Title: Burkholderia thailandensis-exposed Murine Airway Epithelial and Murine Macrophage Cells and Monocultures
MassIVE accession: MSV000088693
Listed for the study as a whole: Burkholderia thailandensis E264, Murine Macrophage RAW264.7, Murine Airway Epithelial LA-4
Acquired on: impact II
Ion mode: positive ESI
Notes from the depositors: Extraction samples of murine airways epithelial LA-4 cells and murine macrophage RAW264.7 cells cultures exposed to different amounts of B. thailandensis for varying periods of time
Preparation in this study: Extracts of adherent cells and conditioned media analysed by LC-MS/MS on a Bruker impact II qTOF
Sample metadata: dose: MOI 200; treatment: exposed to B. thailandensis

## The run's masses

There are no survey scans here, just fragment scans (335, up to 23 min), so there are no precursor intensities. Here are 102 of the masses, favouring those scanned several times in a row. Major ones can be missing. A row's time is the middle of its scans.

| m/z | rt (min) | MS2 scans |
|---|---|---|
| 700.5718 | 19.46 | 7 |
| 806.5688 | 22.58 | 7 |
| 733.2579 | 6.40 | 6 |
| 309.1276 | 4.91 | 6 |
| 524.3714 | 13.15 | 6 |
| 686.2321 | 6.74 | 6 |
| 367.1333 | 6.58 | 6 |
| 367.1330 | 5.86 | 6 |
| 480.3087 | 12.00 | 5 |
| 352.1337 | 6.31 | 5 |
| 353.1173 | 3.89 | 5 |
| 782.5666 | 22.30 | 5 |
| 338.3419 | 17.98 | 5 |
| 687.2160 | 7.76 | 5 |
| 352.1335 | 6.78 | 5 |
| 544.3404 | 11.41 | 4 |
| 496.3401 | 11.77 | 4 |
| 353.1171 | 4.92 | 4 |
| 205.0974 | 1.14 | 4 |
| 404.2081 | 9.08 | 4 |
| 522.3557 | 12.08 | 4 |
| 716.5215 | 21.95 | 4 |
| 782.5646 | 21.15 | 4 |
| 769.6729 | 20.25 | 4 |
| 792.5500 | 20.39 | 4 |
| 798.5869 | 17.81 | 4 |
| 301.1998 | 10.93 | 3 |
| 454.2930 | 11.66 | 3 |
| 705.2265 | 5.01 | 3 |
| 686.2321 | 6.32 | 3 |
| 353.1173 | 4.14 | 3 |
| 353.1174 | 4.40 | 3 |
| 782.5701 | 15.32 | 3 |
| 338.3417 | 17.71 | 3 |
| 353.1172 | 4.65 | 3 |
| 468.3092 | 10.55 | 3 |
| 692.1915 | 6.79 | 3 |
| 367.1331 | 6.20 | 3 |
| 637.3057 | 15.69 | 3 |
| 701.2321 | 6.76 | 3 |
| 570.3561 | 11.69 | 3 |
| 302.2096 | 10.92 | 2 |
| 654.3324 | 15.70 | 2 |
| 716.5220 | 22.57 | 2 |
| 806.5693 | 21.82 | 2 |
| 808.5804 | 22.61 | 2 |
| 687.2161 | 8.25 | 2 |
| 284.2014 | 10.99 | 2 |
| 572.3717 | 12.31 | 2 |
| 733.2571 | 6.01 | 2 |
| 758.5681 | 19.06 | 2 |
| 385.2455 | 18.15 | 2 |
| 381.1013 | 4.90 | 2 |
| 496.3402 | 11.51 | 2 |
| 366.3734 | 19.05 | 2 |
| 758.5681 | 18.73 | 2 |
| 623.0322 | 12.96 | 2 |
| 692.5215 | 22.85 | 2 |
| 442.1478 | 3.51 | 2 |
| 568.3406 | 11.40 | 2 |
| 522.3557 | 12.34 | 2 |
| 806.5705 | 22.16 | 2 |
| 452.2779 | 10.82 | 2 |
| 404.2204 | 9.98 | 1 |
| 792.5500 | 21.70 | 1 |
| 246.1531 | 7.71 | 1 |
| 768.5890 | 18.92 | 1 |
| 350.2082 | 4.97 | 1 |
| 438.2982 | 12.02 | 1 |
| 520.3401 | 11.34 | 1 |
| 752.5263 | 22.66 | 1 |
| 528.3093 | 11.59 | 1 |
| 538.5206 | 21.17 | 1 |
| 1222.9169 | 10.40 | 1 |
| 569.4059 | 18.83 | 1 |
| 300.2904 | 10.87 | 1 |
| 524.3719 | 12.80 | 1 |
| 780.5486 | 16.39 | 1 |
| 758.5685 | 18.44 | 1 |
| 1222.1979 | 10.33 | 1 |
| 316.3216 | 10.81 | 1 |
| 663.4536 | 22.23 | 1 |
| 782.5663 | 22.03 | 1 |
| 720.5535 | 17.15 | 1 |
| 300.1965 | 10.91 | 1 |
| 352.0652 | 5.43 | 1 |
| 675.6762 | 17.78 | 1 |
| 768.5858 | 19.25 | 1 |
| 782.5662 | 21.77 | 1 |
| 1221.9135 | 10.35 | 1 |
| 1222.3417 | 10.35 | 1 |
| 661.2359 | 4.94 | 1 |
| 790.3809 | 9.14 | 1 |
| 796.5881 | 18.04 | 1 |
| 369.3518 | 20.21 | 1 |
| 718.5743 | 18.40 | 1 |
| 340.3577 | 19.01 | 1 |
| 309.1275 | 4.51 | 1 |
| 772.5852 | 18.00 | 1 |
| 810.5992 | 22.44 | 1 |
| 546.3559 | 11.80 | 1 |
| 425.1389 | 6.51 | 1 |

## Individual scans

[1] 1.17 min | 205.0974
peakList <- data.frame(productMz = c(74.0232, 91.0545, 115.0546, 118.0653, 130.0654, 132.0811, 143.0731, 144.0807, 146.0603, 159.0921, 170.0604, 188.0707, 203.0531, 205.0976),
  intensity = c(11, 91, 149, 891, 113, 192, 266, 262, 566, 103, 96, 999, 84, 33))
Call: Putatively Tryptophan (C11H12N2O2, [M+H]+): NC(Cc1c[nH]c2ccccc12)C(=O)O Isomers are not excluded.
Peak formulas, by exact mass: m/z 74.0232 C2H4NO2+; m/z 91.0545 C7H7+; m/z 115.0546 C9H7+; m/z 118.0653 C8H8N+ from *c1c[nH]c2ccccc12; m/z 130.0654 C9H8N+ indolylmethyl (quinolinium); m/z 132.0811 C9H10N+ from *Cc1c[nH]c2ccccc12; m/z 143.0731 C10H9N+•; m/z 144.0807 C10H10N+; m/z 146.0603 C9H8NO+; m/z 159.0921 C10H11N2+ tryptophan immonium; m/z 170.0604 C11H8NO+; m/z 188.0707 C11H10NO2+; m/z 205.0976 C11H13N2O2+ precursor

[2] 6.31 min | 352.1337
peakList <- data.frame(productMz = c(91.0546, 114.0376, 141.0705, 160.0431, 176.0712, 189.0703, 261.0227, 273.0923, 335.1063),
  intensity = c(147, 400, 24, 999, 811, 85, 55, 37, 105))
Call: Likely Penicillin G, CC1(C)SC2C(NC(=O)Cc3ccccc3)C(=O)N2C1C(=O)O or a close isomer (C16H18N2O4S, [M+NH4]+). (p = 0.86).
Peak formulas, by exact mass: m/z 91.0546 C7H7+; m/z 114.0376 C5H8NS+; m/z 160.0431 C6H10NO2S+; m/z 176.0712 C10H10NO2+; m/z 335.1063 C16H19N2O4S+

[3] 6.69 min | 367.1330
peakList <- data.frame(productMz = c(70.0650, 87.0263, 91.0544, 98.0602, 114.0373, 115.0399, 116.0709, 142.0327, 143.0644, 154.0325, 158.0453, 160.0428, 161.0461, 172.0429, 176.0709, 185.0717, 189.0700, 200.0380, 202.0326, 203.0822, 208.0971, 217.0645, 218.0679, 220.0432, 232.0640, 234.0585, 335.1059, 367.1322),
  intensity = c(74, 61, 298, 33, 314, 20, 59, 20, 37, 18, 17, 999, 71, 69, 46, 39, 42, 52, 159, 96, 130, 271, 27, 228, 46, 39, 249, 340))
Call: [M+H]+ of C17H22N2O5S, probably COC(=O)C(NC(=O)Cc1ccccc1)C1NC(C(=O)O)C(C)(C)S1. (p = 0.70). Likely class: Carboxylic acids and derivatives.
Peak formulas, by exact mass: m/z 70.0650 C4H8N+; m/z 87.0263 C4H7S+; m/z 91.0544 C7H7+ benzyl/tropylium; m/z 114.0373 C5H8NS+; m/z 116.0709 C5H10NO2+; m/z 160.0428 C6H10NO2S+ from *C1NC(C(=O)O)C(C)(C)S1; m/z 172.0429 C7H10NO2S+; m/z 176.0709 C10H10NO2+; m/z 200.0380 C8H10NO3S+; m/z 202.0326 C11H8NOS+; m/z 203.0822 C11H11N2O2+; m/z 208.0971 C11H14NO3+ from *C(NC(=O)Cc1ccccc1)C(=O)OC; m/z 220.0432 C11H10NO2S+; m/z 232.0640 C9H14NO4S+ from *C(C(=O)OC)C1NC(C(=O)O)C(C)(C)S1; m/z 335.1059 C16H19N2O4S+; m/z 367.1322 C17H23N2O5S+ precursor
Ranked candidates for C17H22N2O5S [M+H]+: 70% COC(=O)C(NC(=O)Cc1ccccc1)C1NC(C(=O)O)C(C)(C)S1; 30% not listed

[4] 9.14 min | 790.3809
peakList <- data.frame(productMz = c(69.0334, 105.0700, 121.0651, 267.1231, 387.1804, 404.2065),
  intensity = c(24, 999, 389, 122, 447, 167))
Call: [2M+NH4]+ of C22H26O6; best candidate, uncertain: Cc1ccc(C2OC3COC(c4ccc(C)cc4)OC3C(C(O)CO)O2)cc1. This ion alone may not settle the call. (p = 0.56).
Peak formulas, by exact mass: m/z 105.0700 C8H9+; m/z 121.0651 C8H9O+; m/z 267.1231 C14H19O5+; m/z 387.1804 C22H27O6+; m/z 404.2065 C22H30NO6+

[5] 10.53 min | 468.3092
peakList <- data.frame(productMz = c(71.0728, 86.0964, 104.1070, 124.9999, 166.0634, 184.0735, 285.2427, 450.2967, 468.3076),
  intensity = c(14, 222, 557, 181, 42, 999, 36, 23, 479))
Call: LPC 14:0, C22H46NO7P, [M+H]+; lysophosphatidylcholine by its class-specific fragments.
Peak formulas, by exact mass: m/z 86.0964 C5H12N+; m/z 104.1070 C5H14NO+; m/z 124.9999 C2H6O4P+; m/z 166.0634 C5H13NO3P+; m/z 468.3076 C22H47NO7P+ precursor

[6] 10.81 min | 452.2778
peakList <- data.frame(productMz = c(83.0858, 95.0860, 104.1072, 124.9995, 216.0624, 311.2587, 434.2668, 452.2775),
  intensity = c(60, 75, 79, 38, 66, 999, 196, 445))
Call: Fragments are those of a lysophosphatidylethanolamine. Mass fits LPE 16:1, C21H42NO7P, as [M+H]+. The chain is known only by its carbons and double bonds.
Peak formulas, by exact mass: m/z 83.0858 C6H11+; m/z 95.0860 C7H11+; m/z 216.0624 C5H15NO6P+; m/z 311.2587 C19H35O3+; m/z 434.2668 C21H41NO6P+; m/z 452.2775 C21H43NO7P+ precursor

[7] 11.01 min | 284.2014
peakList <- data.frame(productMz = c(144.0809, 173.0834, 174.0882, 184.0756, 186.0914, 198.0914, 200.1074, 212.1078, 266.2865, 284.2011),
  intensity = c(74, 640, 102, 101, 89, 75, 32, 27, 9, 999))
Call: [M+H]+ of C19H25NO; best candidate, uncertain: 3-methyl-2-[(E)-non-2-enyl]-1H-quinolin-4-one, CCCCCCC=CCc1[nH]c2ccccc2c(=O)c1C. (p = 0.62).
Peak formulas, by exact mass: m/z 144.0809 C10H10N+; m/z 173.0834 C11H11NO+•; m/z 186.0914 C12H12NO+; m/z 198.0914 C13H12NO+; m/z 200.1074 C13H14NO+; m/z 212.1078 C14H14NO+; m/z 284.2011 C19H26NO+ precursor
Ranked candidates for C19H25NO [M+H]+: 62% 3-methyl-2-[(E)-non-2-enyl]-1H-quinolin-4-one, CCCCCCC=CCc1[nH]c2ccccc2c(=O)c1C; 6% 2-methyl-3-[(Z)-non-2-enyl]-1H-quinolin-4-one, CCCCCCC=CCc1c(C)[nH]c2ccccc2c1=O; 32% not listed

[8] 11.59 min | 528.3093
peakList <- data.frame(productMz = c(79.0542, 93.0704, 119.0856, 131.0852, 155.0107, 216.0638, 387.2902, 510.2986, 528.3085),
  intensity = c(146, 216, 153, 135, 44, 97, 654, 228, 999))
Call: Lipid: LPE 22:5 (C27H46NO7P, [M+H]+). Double-bond position and branching are not determined.
Peak formulas, by exact mass: m/z 79.0542 C6H7+; m/z 93.0704 C7H9+; m/z 119.0856 C9H11+; m/z 131.0852 C10H11+; m/z 155.0107 C3H8O5P+; m/z 216.0638 C5H15NO6P+; m/z 387.2902 C25H39O3+; m/z 510.2986 C27H45NO6P+; m/z 528.3085 C27H47NO7P+ precursor

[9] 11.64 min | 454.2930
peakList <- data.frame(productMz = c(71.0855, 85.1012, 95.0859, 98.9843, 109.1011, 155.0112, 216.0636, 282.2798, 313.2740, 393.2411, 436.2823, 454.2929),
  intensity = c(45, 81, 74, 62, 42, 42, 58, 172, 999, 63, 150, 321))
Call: [M+H]+ of LPE 16:0, C21H44NO7P (rule-based lipid annotation).
Peak formulas, by exact mass: m/z 71.0855 C5H11+; m/z 85.1012 C6H13+; m/z 95.0859 C7H11+; m/z 98.9843 H4O4P+; m/z 109.1011 C8H13+; m/z 155.0112 C3H8O5P+; m/z 216.0636 C5H15NO6P+; m/z 282.2798 C18H36NO+; m/z 313.2740 C19H37O3+; m/z 393.2411 C19H38O6P+; m/z 436.2823 C21H43NO6P+; m/z 454.2929 C21H45NO7P+ precursor

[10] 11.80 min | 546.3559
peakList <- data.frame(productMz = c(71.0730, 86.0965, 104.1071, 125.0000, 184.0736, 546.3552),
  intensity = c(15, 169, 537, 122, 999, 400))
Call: Level 3: LPC 20:3 | C28H52NO7P | [M+H]+.
Peak formulas, by exact mass: m/z 86.0965 C5H12N+; m/z 104.1071 C5H14NO+; m/z 125.0000 C2H6O4P+; m/z 546.3552 C28H53NO7P+ precursor

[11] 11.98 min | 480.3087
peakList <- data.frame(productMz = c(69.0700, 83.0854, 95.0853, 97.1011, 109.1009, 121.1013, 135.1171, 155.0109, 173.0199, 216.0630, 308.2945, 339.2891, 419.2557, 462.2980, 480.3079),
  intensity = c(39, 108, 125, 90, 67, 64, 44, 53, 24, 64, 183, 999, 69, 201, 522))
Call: Fragments are those of a lysophosphatidylethanolamine. Mass fits LPE 18:1, C23H46NO7P, as [M+H]+. Double-bond position and branching are not determined.
Peak formulas, by exact mass: m/z 83.0854 C6H11+; m/z 95.0853 C7H11+; m/z 97.1011 C7H13+; m/z 109.1009 C8H13+; m/z 121.1013 C9H13+; m/z 135.1171 C10H15+; m/z 155.0109 C3H8O5P+; m/z 216.0630 C5H15NO6P+; m/z 308.2945 C20H38NO+; m/z 339.2891 C21H39O3+; m/z 419.2557 C21H40O6P+; m/z 462.2980 C23H45NO6P+; m/z 480.3079 C23H47NO7P+ precursor

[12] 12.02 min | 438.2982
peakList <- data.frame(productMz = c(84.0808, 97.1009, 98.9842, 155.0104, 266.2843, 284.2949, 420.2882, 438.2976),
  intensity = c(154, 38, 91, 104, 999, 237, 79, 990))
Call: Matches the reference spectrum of LPE O-16:1: C21H44NO6P, ion [M+H]+.
Peak formulas, by exact mass: m/z 84.0808 C5H10N+; m/z 97.1009 C7H13+; m/z 98.9842 H4O4P+; m/z 155.0104 C3H8O5P+; m/z 266.2843 C18H36N+; m/z 284.2949 C18H38NO+; m/z 438.2976 C21H45NO6P+ precursor

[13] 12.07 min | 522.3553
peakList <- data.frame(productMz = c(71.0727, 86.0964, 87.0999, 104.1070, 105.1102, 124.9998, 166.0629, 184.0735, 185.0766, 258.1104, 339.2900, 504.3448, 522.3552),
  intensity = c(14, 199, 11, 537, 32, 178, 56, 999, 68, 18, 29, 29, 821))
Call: Lipid: LPC 18:1 (C26H52NO7P, [M+H]+). The chain is known only by its carbons and double bonds.
Peak formulas, by exact mass: m/z 86.0964 C5H12N+; m/z 104.1070 C5H14NO+; m/z 124.9998 C2H6O4P+; m/z 166.0629 C5H13NO3P+; m/z 522.3552 C26H53NO7P+ precursor

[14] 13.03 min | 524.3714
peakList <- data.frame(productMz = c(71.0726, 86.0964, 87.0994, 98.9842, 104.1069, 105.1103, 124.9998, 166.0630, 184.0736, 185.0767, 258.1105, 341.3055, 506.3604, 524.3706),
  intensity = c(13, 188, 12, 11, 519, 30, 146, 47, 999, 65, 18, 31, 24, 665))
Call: lysophosphatidylcholine; LPC 18:0; C26H54NO7P; [M+H]+. Branching and the place of the chain on the backbone are not determined.
Peak formulas, by exact mass: m/z 86.0964 C5H12N+; m/z 104.1069 C5H14NO+; m/z 124.9998 C2H6O4P+; m/z 166.0630 C5H13NO3P+; m/z 524.3706 C26H55NO7P+ precursor

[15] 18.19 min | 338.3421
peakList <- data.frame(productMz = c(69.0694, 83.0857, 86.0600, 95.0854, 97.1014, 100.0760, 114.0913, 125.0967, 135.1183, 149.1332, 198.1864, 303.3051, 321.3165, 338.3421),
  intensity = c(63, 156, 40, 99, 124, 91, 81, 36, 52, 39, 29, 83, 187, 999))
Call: [M+H]+ of C22H43NO. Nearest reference: FA 22:1 amide; the fit is partial. The chain is known only by its carbons and double bonds.
Peak formulas, by exact mass: m/z 69.0694 C5H9+; m/z 83.0857 C6H11+; m/z 95.0854 C7H11+; m/z 97.1014 C7H13+; m/z 100.0760 C5H10NO+; m/z 114.0913 C6H12NO+; m/z 149.1332 C11H17+; m/z 303.3051 C22H39+; m/z 321.3165 C22H41O+; m/z 338.3421 C22H44NO+ precursor

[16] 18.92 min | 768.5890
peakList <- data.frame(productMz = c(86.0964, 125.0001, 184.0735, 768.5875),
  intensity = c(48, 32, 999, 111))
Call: [M+H]+ of PC O-36:4, C44H82NO7P. (p = 0.93).
Peak formulas, by exact mass: m/z 86.0964 C5H12N+; m/z 768.5875 C44H83NO7P+ precursor

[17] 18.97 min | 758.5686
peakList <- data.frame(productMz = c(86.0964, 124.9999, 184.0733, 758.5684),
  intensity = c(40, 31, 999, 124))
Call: [M+H]+ of PC 34:2, C42H80NO8P. (p = 0.99)

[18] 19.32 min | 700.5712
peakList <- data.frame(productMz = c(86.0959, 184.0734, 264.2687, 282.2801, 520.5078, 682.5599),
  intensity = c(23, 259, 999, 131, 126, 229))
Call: The fragments point to hexosylceramide: HexCer 18:1;O2/16:0, C40H77NO8, [M+H]+.
Peak formulas, by exact mass: m/z 264.2687 C18H34N+; m/z 282.2801 C18H36NO+; m/z 520.5078 C34H66NO2+; m/z 682.5599 C40H76NO7+

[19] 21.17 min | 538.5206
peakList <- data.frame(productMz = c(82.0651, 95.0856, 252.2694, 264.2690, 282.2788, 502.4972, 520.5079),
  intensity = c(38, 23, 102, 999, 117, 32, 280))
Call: The fragments point to ceramide: Cer 18:1;O2/16:0, C34H67NO3, [M+H]+. Double-bond positions are not determined.
Peak formulas, by exact mass: m/z 252.2694 C17H34N+; m/z 264.2690 C18H34N+; m/z 282.2788 C18H36NO+; m/z 520.5079 C34H66NO2+

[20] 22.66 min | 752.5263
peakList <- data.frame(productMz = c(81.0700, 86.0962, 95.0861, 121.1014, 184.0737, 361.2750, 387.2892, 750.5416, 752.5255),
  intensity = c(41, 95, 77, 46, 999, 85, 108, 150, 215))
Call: Level 3: PC 34:5 | C42H74NO8P | [M+H]+. Sum composition; the individual chains are not resolved.
Peak formulas, by exact mass: m/z 81.0700 C6H9+; m/z 86.0962 C5H12N+; m/z 95.0861 C7H11+; m/z 121.1014 C9H13+; m/z 361.2750 C23H37O3+; m/z 387.2892 C25H39O3+; m/z 752.5255 C42H75NO8P+ precursor

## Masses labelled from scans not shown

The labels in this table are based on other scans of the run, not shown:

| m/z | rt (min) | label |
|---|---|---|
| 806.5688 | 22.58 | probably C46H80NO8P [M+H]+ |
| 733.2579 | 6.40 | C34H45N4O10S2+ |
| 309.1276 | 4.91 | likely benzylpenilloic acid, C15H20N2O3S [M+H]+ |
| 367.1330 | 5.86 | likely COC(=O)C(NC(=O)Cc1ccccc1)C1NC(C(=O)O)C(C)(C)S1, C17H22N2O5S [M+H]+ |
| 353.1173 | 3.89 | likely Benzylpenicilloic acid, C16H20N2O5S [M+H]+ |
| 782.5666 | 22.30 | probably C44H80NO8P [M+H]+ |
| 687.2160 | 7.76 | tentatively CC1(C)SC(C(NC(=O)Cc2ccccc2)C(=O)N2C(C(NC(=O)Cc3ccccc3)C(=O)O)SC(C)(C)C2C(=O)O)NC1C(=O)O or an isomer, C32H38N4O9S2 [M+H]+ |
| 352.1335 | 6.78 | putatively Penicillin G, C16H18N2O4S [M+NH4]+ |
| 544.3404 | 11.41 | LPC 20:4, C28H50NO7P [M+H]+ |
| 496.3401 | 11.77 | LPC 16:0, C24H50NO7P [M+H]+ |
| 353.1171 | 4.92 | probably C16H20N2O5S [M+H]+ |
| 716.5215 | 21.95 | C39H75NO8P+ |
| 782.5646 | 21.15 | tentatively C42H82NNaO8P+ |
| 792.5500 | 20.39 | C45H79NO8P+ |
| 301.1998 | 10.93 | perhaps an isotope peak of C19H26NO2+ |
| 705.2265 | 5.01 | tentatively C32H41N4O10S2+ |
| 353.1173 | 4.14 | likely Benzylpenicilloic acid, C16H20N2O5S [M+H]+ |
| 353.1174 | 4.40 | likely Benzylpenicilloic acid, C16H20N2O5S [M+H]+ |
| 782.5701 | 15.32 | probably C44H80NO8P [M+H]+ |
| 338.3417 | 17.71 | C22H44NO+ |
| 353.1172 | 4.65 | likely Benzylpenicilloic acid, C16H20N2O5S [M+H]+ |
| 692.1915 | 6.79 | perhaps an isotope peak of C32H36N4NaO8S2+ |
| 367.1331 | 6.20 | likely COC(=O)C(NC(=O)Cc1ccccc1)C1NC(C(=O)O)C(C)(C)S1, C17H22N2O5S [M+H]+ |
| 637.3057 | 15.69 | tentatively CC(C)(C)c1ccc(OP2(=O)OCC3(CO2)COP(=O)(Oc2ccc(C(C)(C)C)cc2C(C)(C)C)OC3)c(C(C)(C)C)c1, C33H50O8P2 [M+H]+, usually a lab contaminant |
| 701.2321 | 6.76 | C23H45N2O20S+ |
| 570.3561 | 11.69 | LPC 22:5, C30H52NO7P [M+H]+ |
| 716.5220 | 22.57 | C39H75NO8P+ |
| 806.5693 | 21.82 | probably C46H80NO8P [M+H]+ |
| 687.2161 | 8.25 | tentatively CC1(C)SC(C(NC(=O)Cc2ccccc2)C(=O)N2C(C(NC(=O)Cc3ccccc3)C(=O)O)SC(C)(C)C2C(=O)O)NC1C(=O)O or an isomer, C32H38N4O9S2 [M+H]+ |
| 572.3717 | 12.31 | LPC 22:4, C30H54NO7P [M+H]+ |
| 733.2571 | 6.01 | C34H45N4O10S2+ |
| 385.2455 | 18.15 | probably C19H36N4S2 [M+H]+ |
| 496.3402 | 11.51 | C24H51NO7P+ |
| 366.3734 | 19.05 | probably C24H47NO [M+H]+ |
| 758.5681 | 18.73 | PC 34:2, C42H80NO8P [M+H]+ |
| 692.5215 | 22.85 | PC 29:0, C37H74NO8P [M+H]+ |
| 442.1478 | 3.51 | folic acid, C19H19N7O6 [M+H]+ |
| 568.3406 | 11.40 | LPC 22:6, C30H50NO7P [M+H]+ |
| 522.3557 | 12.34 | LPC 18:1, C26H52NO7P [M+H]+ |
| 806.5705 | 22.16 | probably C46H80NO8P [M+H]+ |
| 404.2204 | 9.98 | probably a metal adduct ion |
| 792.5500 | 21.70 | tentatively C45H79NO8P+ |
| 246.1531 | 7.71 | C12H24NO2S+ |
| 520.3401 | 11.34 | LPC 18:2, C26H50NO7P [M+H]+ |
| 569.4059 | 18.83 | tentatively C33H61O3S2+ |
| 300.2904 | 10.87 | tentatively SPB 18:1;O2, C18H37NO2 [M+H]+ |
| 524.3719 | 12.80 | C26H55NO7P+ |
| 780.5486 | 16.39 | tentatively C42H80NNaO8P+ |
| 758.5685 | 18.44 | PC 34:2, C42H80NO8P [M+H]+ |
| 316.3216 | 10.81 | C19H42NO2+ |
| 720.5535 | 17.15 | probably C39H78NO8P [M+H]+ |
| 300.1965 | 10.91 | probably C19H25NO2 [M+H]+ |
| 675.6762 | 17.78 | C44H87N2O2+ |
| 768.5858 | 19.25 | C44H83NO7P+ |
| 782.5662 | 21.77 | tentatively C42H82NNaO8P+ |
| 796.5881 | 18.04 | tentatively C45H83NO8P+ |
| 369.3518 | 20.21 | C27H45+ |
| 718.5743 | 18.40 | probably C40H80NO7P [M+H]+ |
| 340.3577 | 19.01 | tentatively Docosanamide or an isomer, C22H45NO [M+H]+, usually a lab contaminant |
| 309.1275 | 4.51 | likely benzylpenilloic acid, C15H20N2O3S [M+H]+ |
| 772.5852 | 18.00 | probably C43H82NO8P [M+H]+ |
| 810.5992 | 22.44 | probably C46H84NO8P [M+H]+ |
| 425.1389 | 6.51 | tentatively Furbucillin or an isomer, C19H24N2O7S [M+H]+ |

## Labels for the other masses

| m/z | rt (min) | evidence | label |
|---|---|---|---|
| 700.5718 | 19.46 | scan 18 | HexCer 18:1;O2/16:0, C40H77NO8 [M+H]+ |
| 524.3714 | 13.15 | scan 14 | LPC 18:0, C26H54NO7P [M+H]+ |
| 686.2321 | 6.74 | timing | probably [2M+NH4]+ of the molecule that gives 352.1335 (putatively Penicillin G) |
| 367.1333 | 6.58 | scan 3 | likely COC(=O)C(NC(=O)Cc1ccccc1)C1NC(C(=O)O)C(C)(C)S1, C17H22N2O5S [M+H]+ |
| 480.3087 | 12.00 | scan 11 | LPE 18:1, C23H46NO7P [M+H]+ |
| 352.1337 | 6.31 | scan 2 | likely Penicillin G or an isomer, C16H18N2O4S [M+NH4]+ |
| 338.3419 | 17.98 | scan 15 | tentatively FA 22:1 amide or an isomer, C22H43NO [M+H]+, usually a lab contaminant |
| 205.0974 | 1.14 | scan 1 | putatively Tryptophan, C11H12N2O2 [M+H]+ |
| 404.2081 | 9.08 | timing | probably [M+NH4]+ of the molecule that gives 790.3809 (C22H26O6) |
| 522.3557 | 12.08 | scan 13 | LPC 18:1, C26H52NO7P [M+H]+ |
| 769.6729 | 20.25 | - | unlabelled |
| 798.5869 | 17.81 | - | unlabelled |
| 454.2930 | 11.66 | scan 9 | LPE 16:0, C21H44NO7P [M+H]+ |
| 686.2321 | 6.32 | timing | probably [2M+NH4]+ of the molecule that gives 352.1337 (likely Penicillin G or an isomer) |
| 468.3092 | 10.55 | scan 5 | LPC 14:0, C22H46NO7P [M+H]+ |
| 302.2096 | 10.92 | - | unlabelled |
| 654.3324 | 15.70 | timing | probably [M+NH4]+ of the molecule that gives 637.3057 (C33H50O8P2), usually a lab contaminant |
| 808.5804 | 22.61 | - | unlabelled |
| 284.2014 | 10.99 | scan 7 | tentatively 3-methyl-2-[(E)-non-2-enyl]-1H-quinolin-4-one, C19H25NO [M+H]+ |
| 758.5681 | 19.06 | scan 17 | PC 34:2, C42H80NO8P [M+H]+ |
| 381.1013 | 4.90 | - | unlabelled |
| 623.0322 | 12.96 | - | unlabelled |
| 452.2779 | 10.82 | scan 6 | LPE 16:1, C21H42NO7P [M+H]+ |
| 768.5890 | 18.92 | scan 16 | PC O-36:4, C44H82NO7P [M+H]+ |
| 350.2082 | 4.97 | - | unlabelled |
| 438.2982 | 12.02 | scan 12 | putatively LPE O-16:1, C21H44NO6P [M+H]+ |
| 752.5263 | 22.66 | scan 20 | PC 34:5, C42H74NO8P [M+H]+ |
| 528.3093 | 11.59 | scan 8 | LPE 22:5, C27H46NO7P [M+H]+ |
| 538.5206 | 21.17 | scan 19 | Cer 18:1;O2/16:0, C34H67NO3 [M+H]+ |
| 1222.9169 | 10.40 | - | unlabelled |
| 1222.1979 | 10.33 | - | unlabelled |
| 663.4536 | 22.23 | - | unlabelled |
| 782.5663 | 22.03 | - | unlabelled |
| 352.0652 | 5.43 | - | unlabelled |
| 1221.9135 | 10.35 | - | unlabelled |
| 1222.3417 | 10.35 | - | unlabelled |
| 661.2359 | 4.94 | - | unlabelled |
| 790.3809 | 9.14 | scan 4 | tentatively Cc1ccc(C2OC3COC(c4ccc(C)cc4)OC3C(C(O)CO)O2)cc1, C22H26O6 [2M+NH4]+ |
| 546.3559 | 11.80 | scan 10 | LPC 20:3, C28H52NO7P [M+H]+ |

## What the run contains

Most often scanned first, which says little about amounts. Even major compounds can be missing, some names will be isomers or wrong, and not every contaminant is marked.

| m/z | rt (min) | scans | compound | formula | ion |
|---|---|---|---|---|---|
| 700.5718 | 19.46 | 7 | HexCer 18:1;O2/16:0 | C40H77NO8 | [M+H]+ |
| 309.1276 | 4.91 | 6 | likely benzylpenilloic acid | C15H20N2O3S | [M+H]+ |
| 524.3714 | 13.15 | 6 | LPC 18:0 | C26H54NO7P | [M+H]+ |
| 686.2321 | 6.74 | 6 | putatively Penicillin G | C16H18N2O4S | probably [2M+NH4]+ |
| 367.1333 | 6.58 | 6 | likely COC(=O)C(NC(=O)Cc1ccccc1)C1NC(C(=O)O)C(C)(C)S1 | C17H22N2O5S | [M+H]+ |
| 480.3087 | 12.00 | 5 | LPE 18:1 | C23H46NO7P | [M+H]+ |
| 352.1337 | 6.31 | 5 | likely Penicillin G or an isomer | C16H18N2O4S | [M+NH4]+ |
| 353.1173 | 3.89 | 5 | likely Benzylpenicilloic acid | C16H20N2O5S | [M+H]+ |
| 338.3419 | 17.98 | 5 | tentatively FA 22:1 amide or an isomer, usually a lab contaminant | C22H43NO | [M+H]+ |
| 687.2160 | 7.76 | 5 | tentatively CC1(C)SC(C(NC(=O)Cc2ccccc2)C(=O)N2C(C(NC(=O)Cc3ccccc3)C(=O)O)SC(C)(C)C2C(=O)O)NC1C(=O)O or an isomer | C32H38N4O9S2 | [M+H]+ |
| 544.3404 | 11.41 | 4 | LPC 20:4 | C28H50NO7P | [M+H]+ |
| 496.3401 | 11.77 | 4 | LPC 16:0 | C24H50NO7P | [M+H]+ |
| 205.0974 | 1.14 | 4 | putatively Tryptophan | C11H12N2O2 | [M+H]+ |
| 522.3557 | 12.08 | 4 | LPC 18:1 | C26H52NO7P | [M+H]+ |
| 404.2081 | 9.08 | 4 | tentatively Cc1ccc(C2OC3COC(c4ccc(C)cc4)OC3C(C(O)CO)O2)cc1 | C22H26O6 | probably [M+NH4]+ |
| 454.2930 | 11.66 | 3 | LPE 16:0 | C21H44NO7P | [M+H]+ |
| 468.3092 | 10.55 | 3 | LPC 14:0 | C22H46NO7P | [M+H]+ |
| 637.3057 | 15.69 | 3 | tentatively CC(C)(C)c1ccc(OP2(=O)OCC3(CO2)COP(=O)(Oc2ccc(C(C)(C)C)cc2C(C)(C)C)OC3)c(C(C)(C)C)c1, usually a lab contaminant | C33H50O8P2 | [M+H]+ |
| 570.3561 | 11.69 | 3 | LPC 22:5 | C30H52NO7P | [M+H]+ |
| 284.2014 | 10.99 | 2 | tentatively 3-methyl-2-[(E)-non-2-enyl]-1H-quinolin-4-one | C19H25NO | [M+H]+ |
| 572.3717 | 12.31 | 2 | LPC 22:4 | C30H54NO7P | [M+H]+ |
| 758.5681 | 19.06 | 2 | PC 34:2 | C42H80NO8P | [M+H]+ |
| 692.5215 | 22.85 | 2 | PC 29:0 | C37H74NO8P | [M+H]+ |
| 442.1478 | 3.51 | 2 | folic acid | C19H19N7O6 | [M+H]+ |
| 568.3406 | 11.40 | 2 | LPC 22:6 | C30H50NO7P | [M+H]+ |
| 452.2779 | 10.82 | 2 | LPE 16:1 | C21H42NO7P | [M+H]+ |
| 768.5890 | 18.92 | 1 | PC O-36:4 | C44H82NO7P | [M+H]+ |
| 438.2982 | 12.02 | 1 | putatively LPE O-16:1 | C21H44NO6P | [M+H]+ |
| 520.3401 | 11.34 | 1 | LPC 18:2 | C26H50NO7P | [M+H]+ |
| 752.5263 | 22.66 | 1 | PC 34:5 | C42H74NO8P | [M+H]+ |
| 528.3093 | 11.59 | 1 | LPE 22:5 | C27H46NO7P | [M+H]+ |
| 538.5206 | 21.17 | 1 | Cer 18:1;O2/16:0 | C34H67NO3 | [M+H]+ |
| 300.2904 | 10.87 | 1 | tentatively SPB 18:1;O2 | C18H37NO2 | [M+H]+ |
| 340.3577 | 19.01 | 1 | tentatively Docosanamide or an isomer, usually a lab contaminant | C22H45NO | [M+H]+ |
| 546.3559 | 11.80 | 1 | LPC 20:3 | C28H52NO7P | [M+H]+ |
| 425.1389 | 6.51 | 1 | tentatively Furbucillin or an isomer | C19H24N2O7S | [M+H]+ |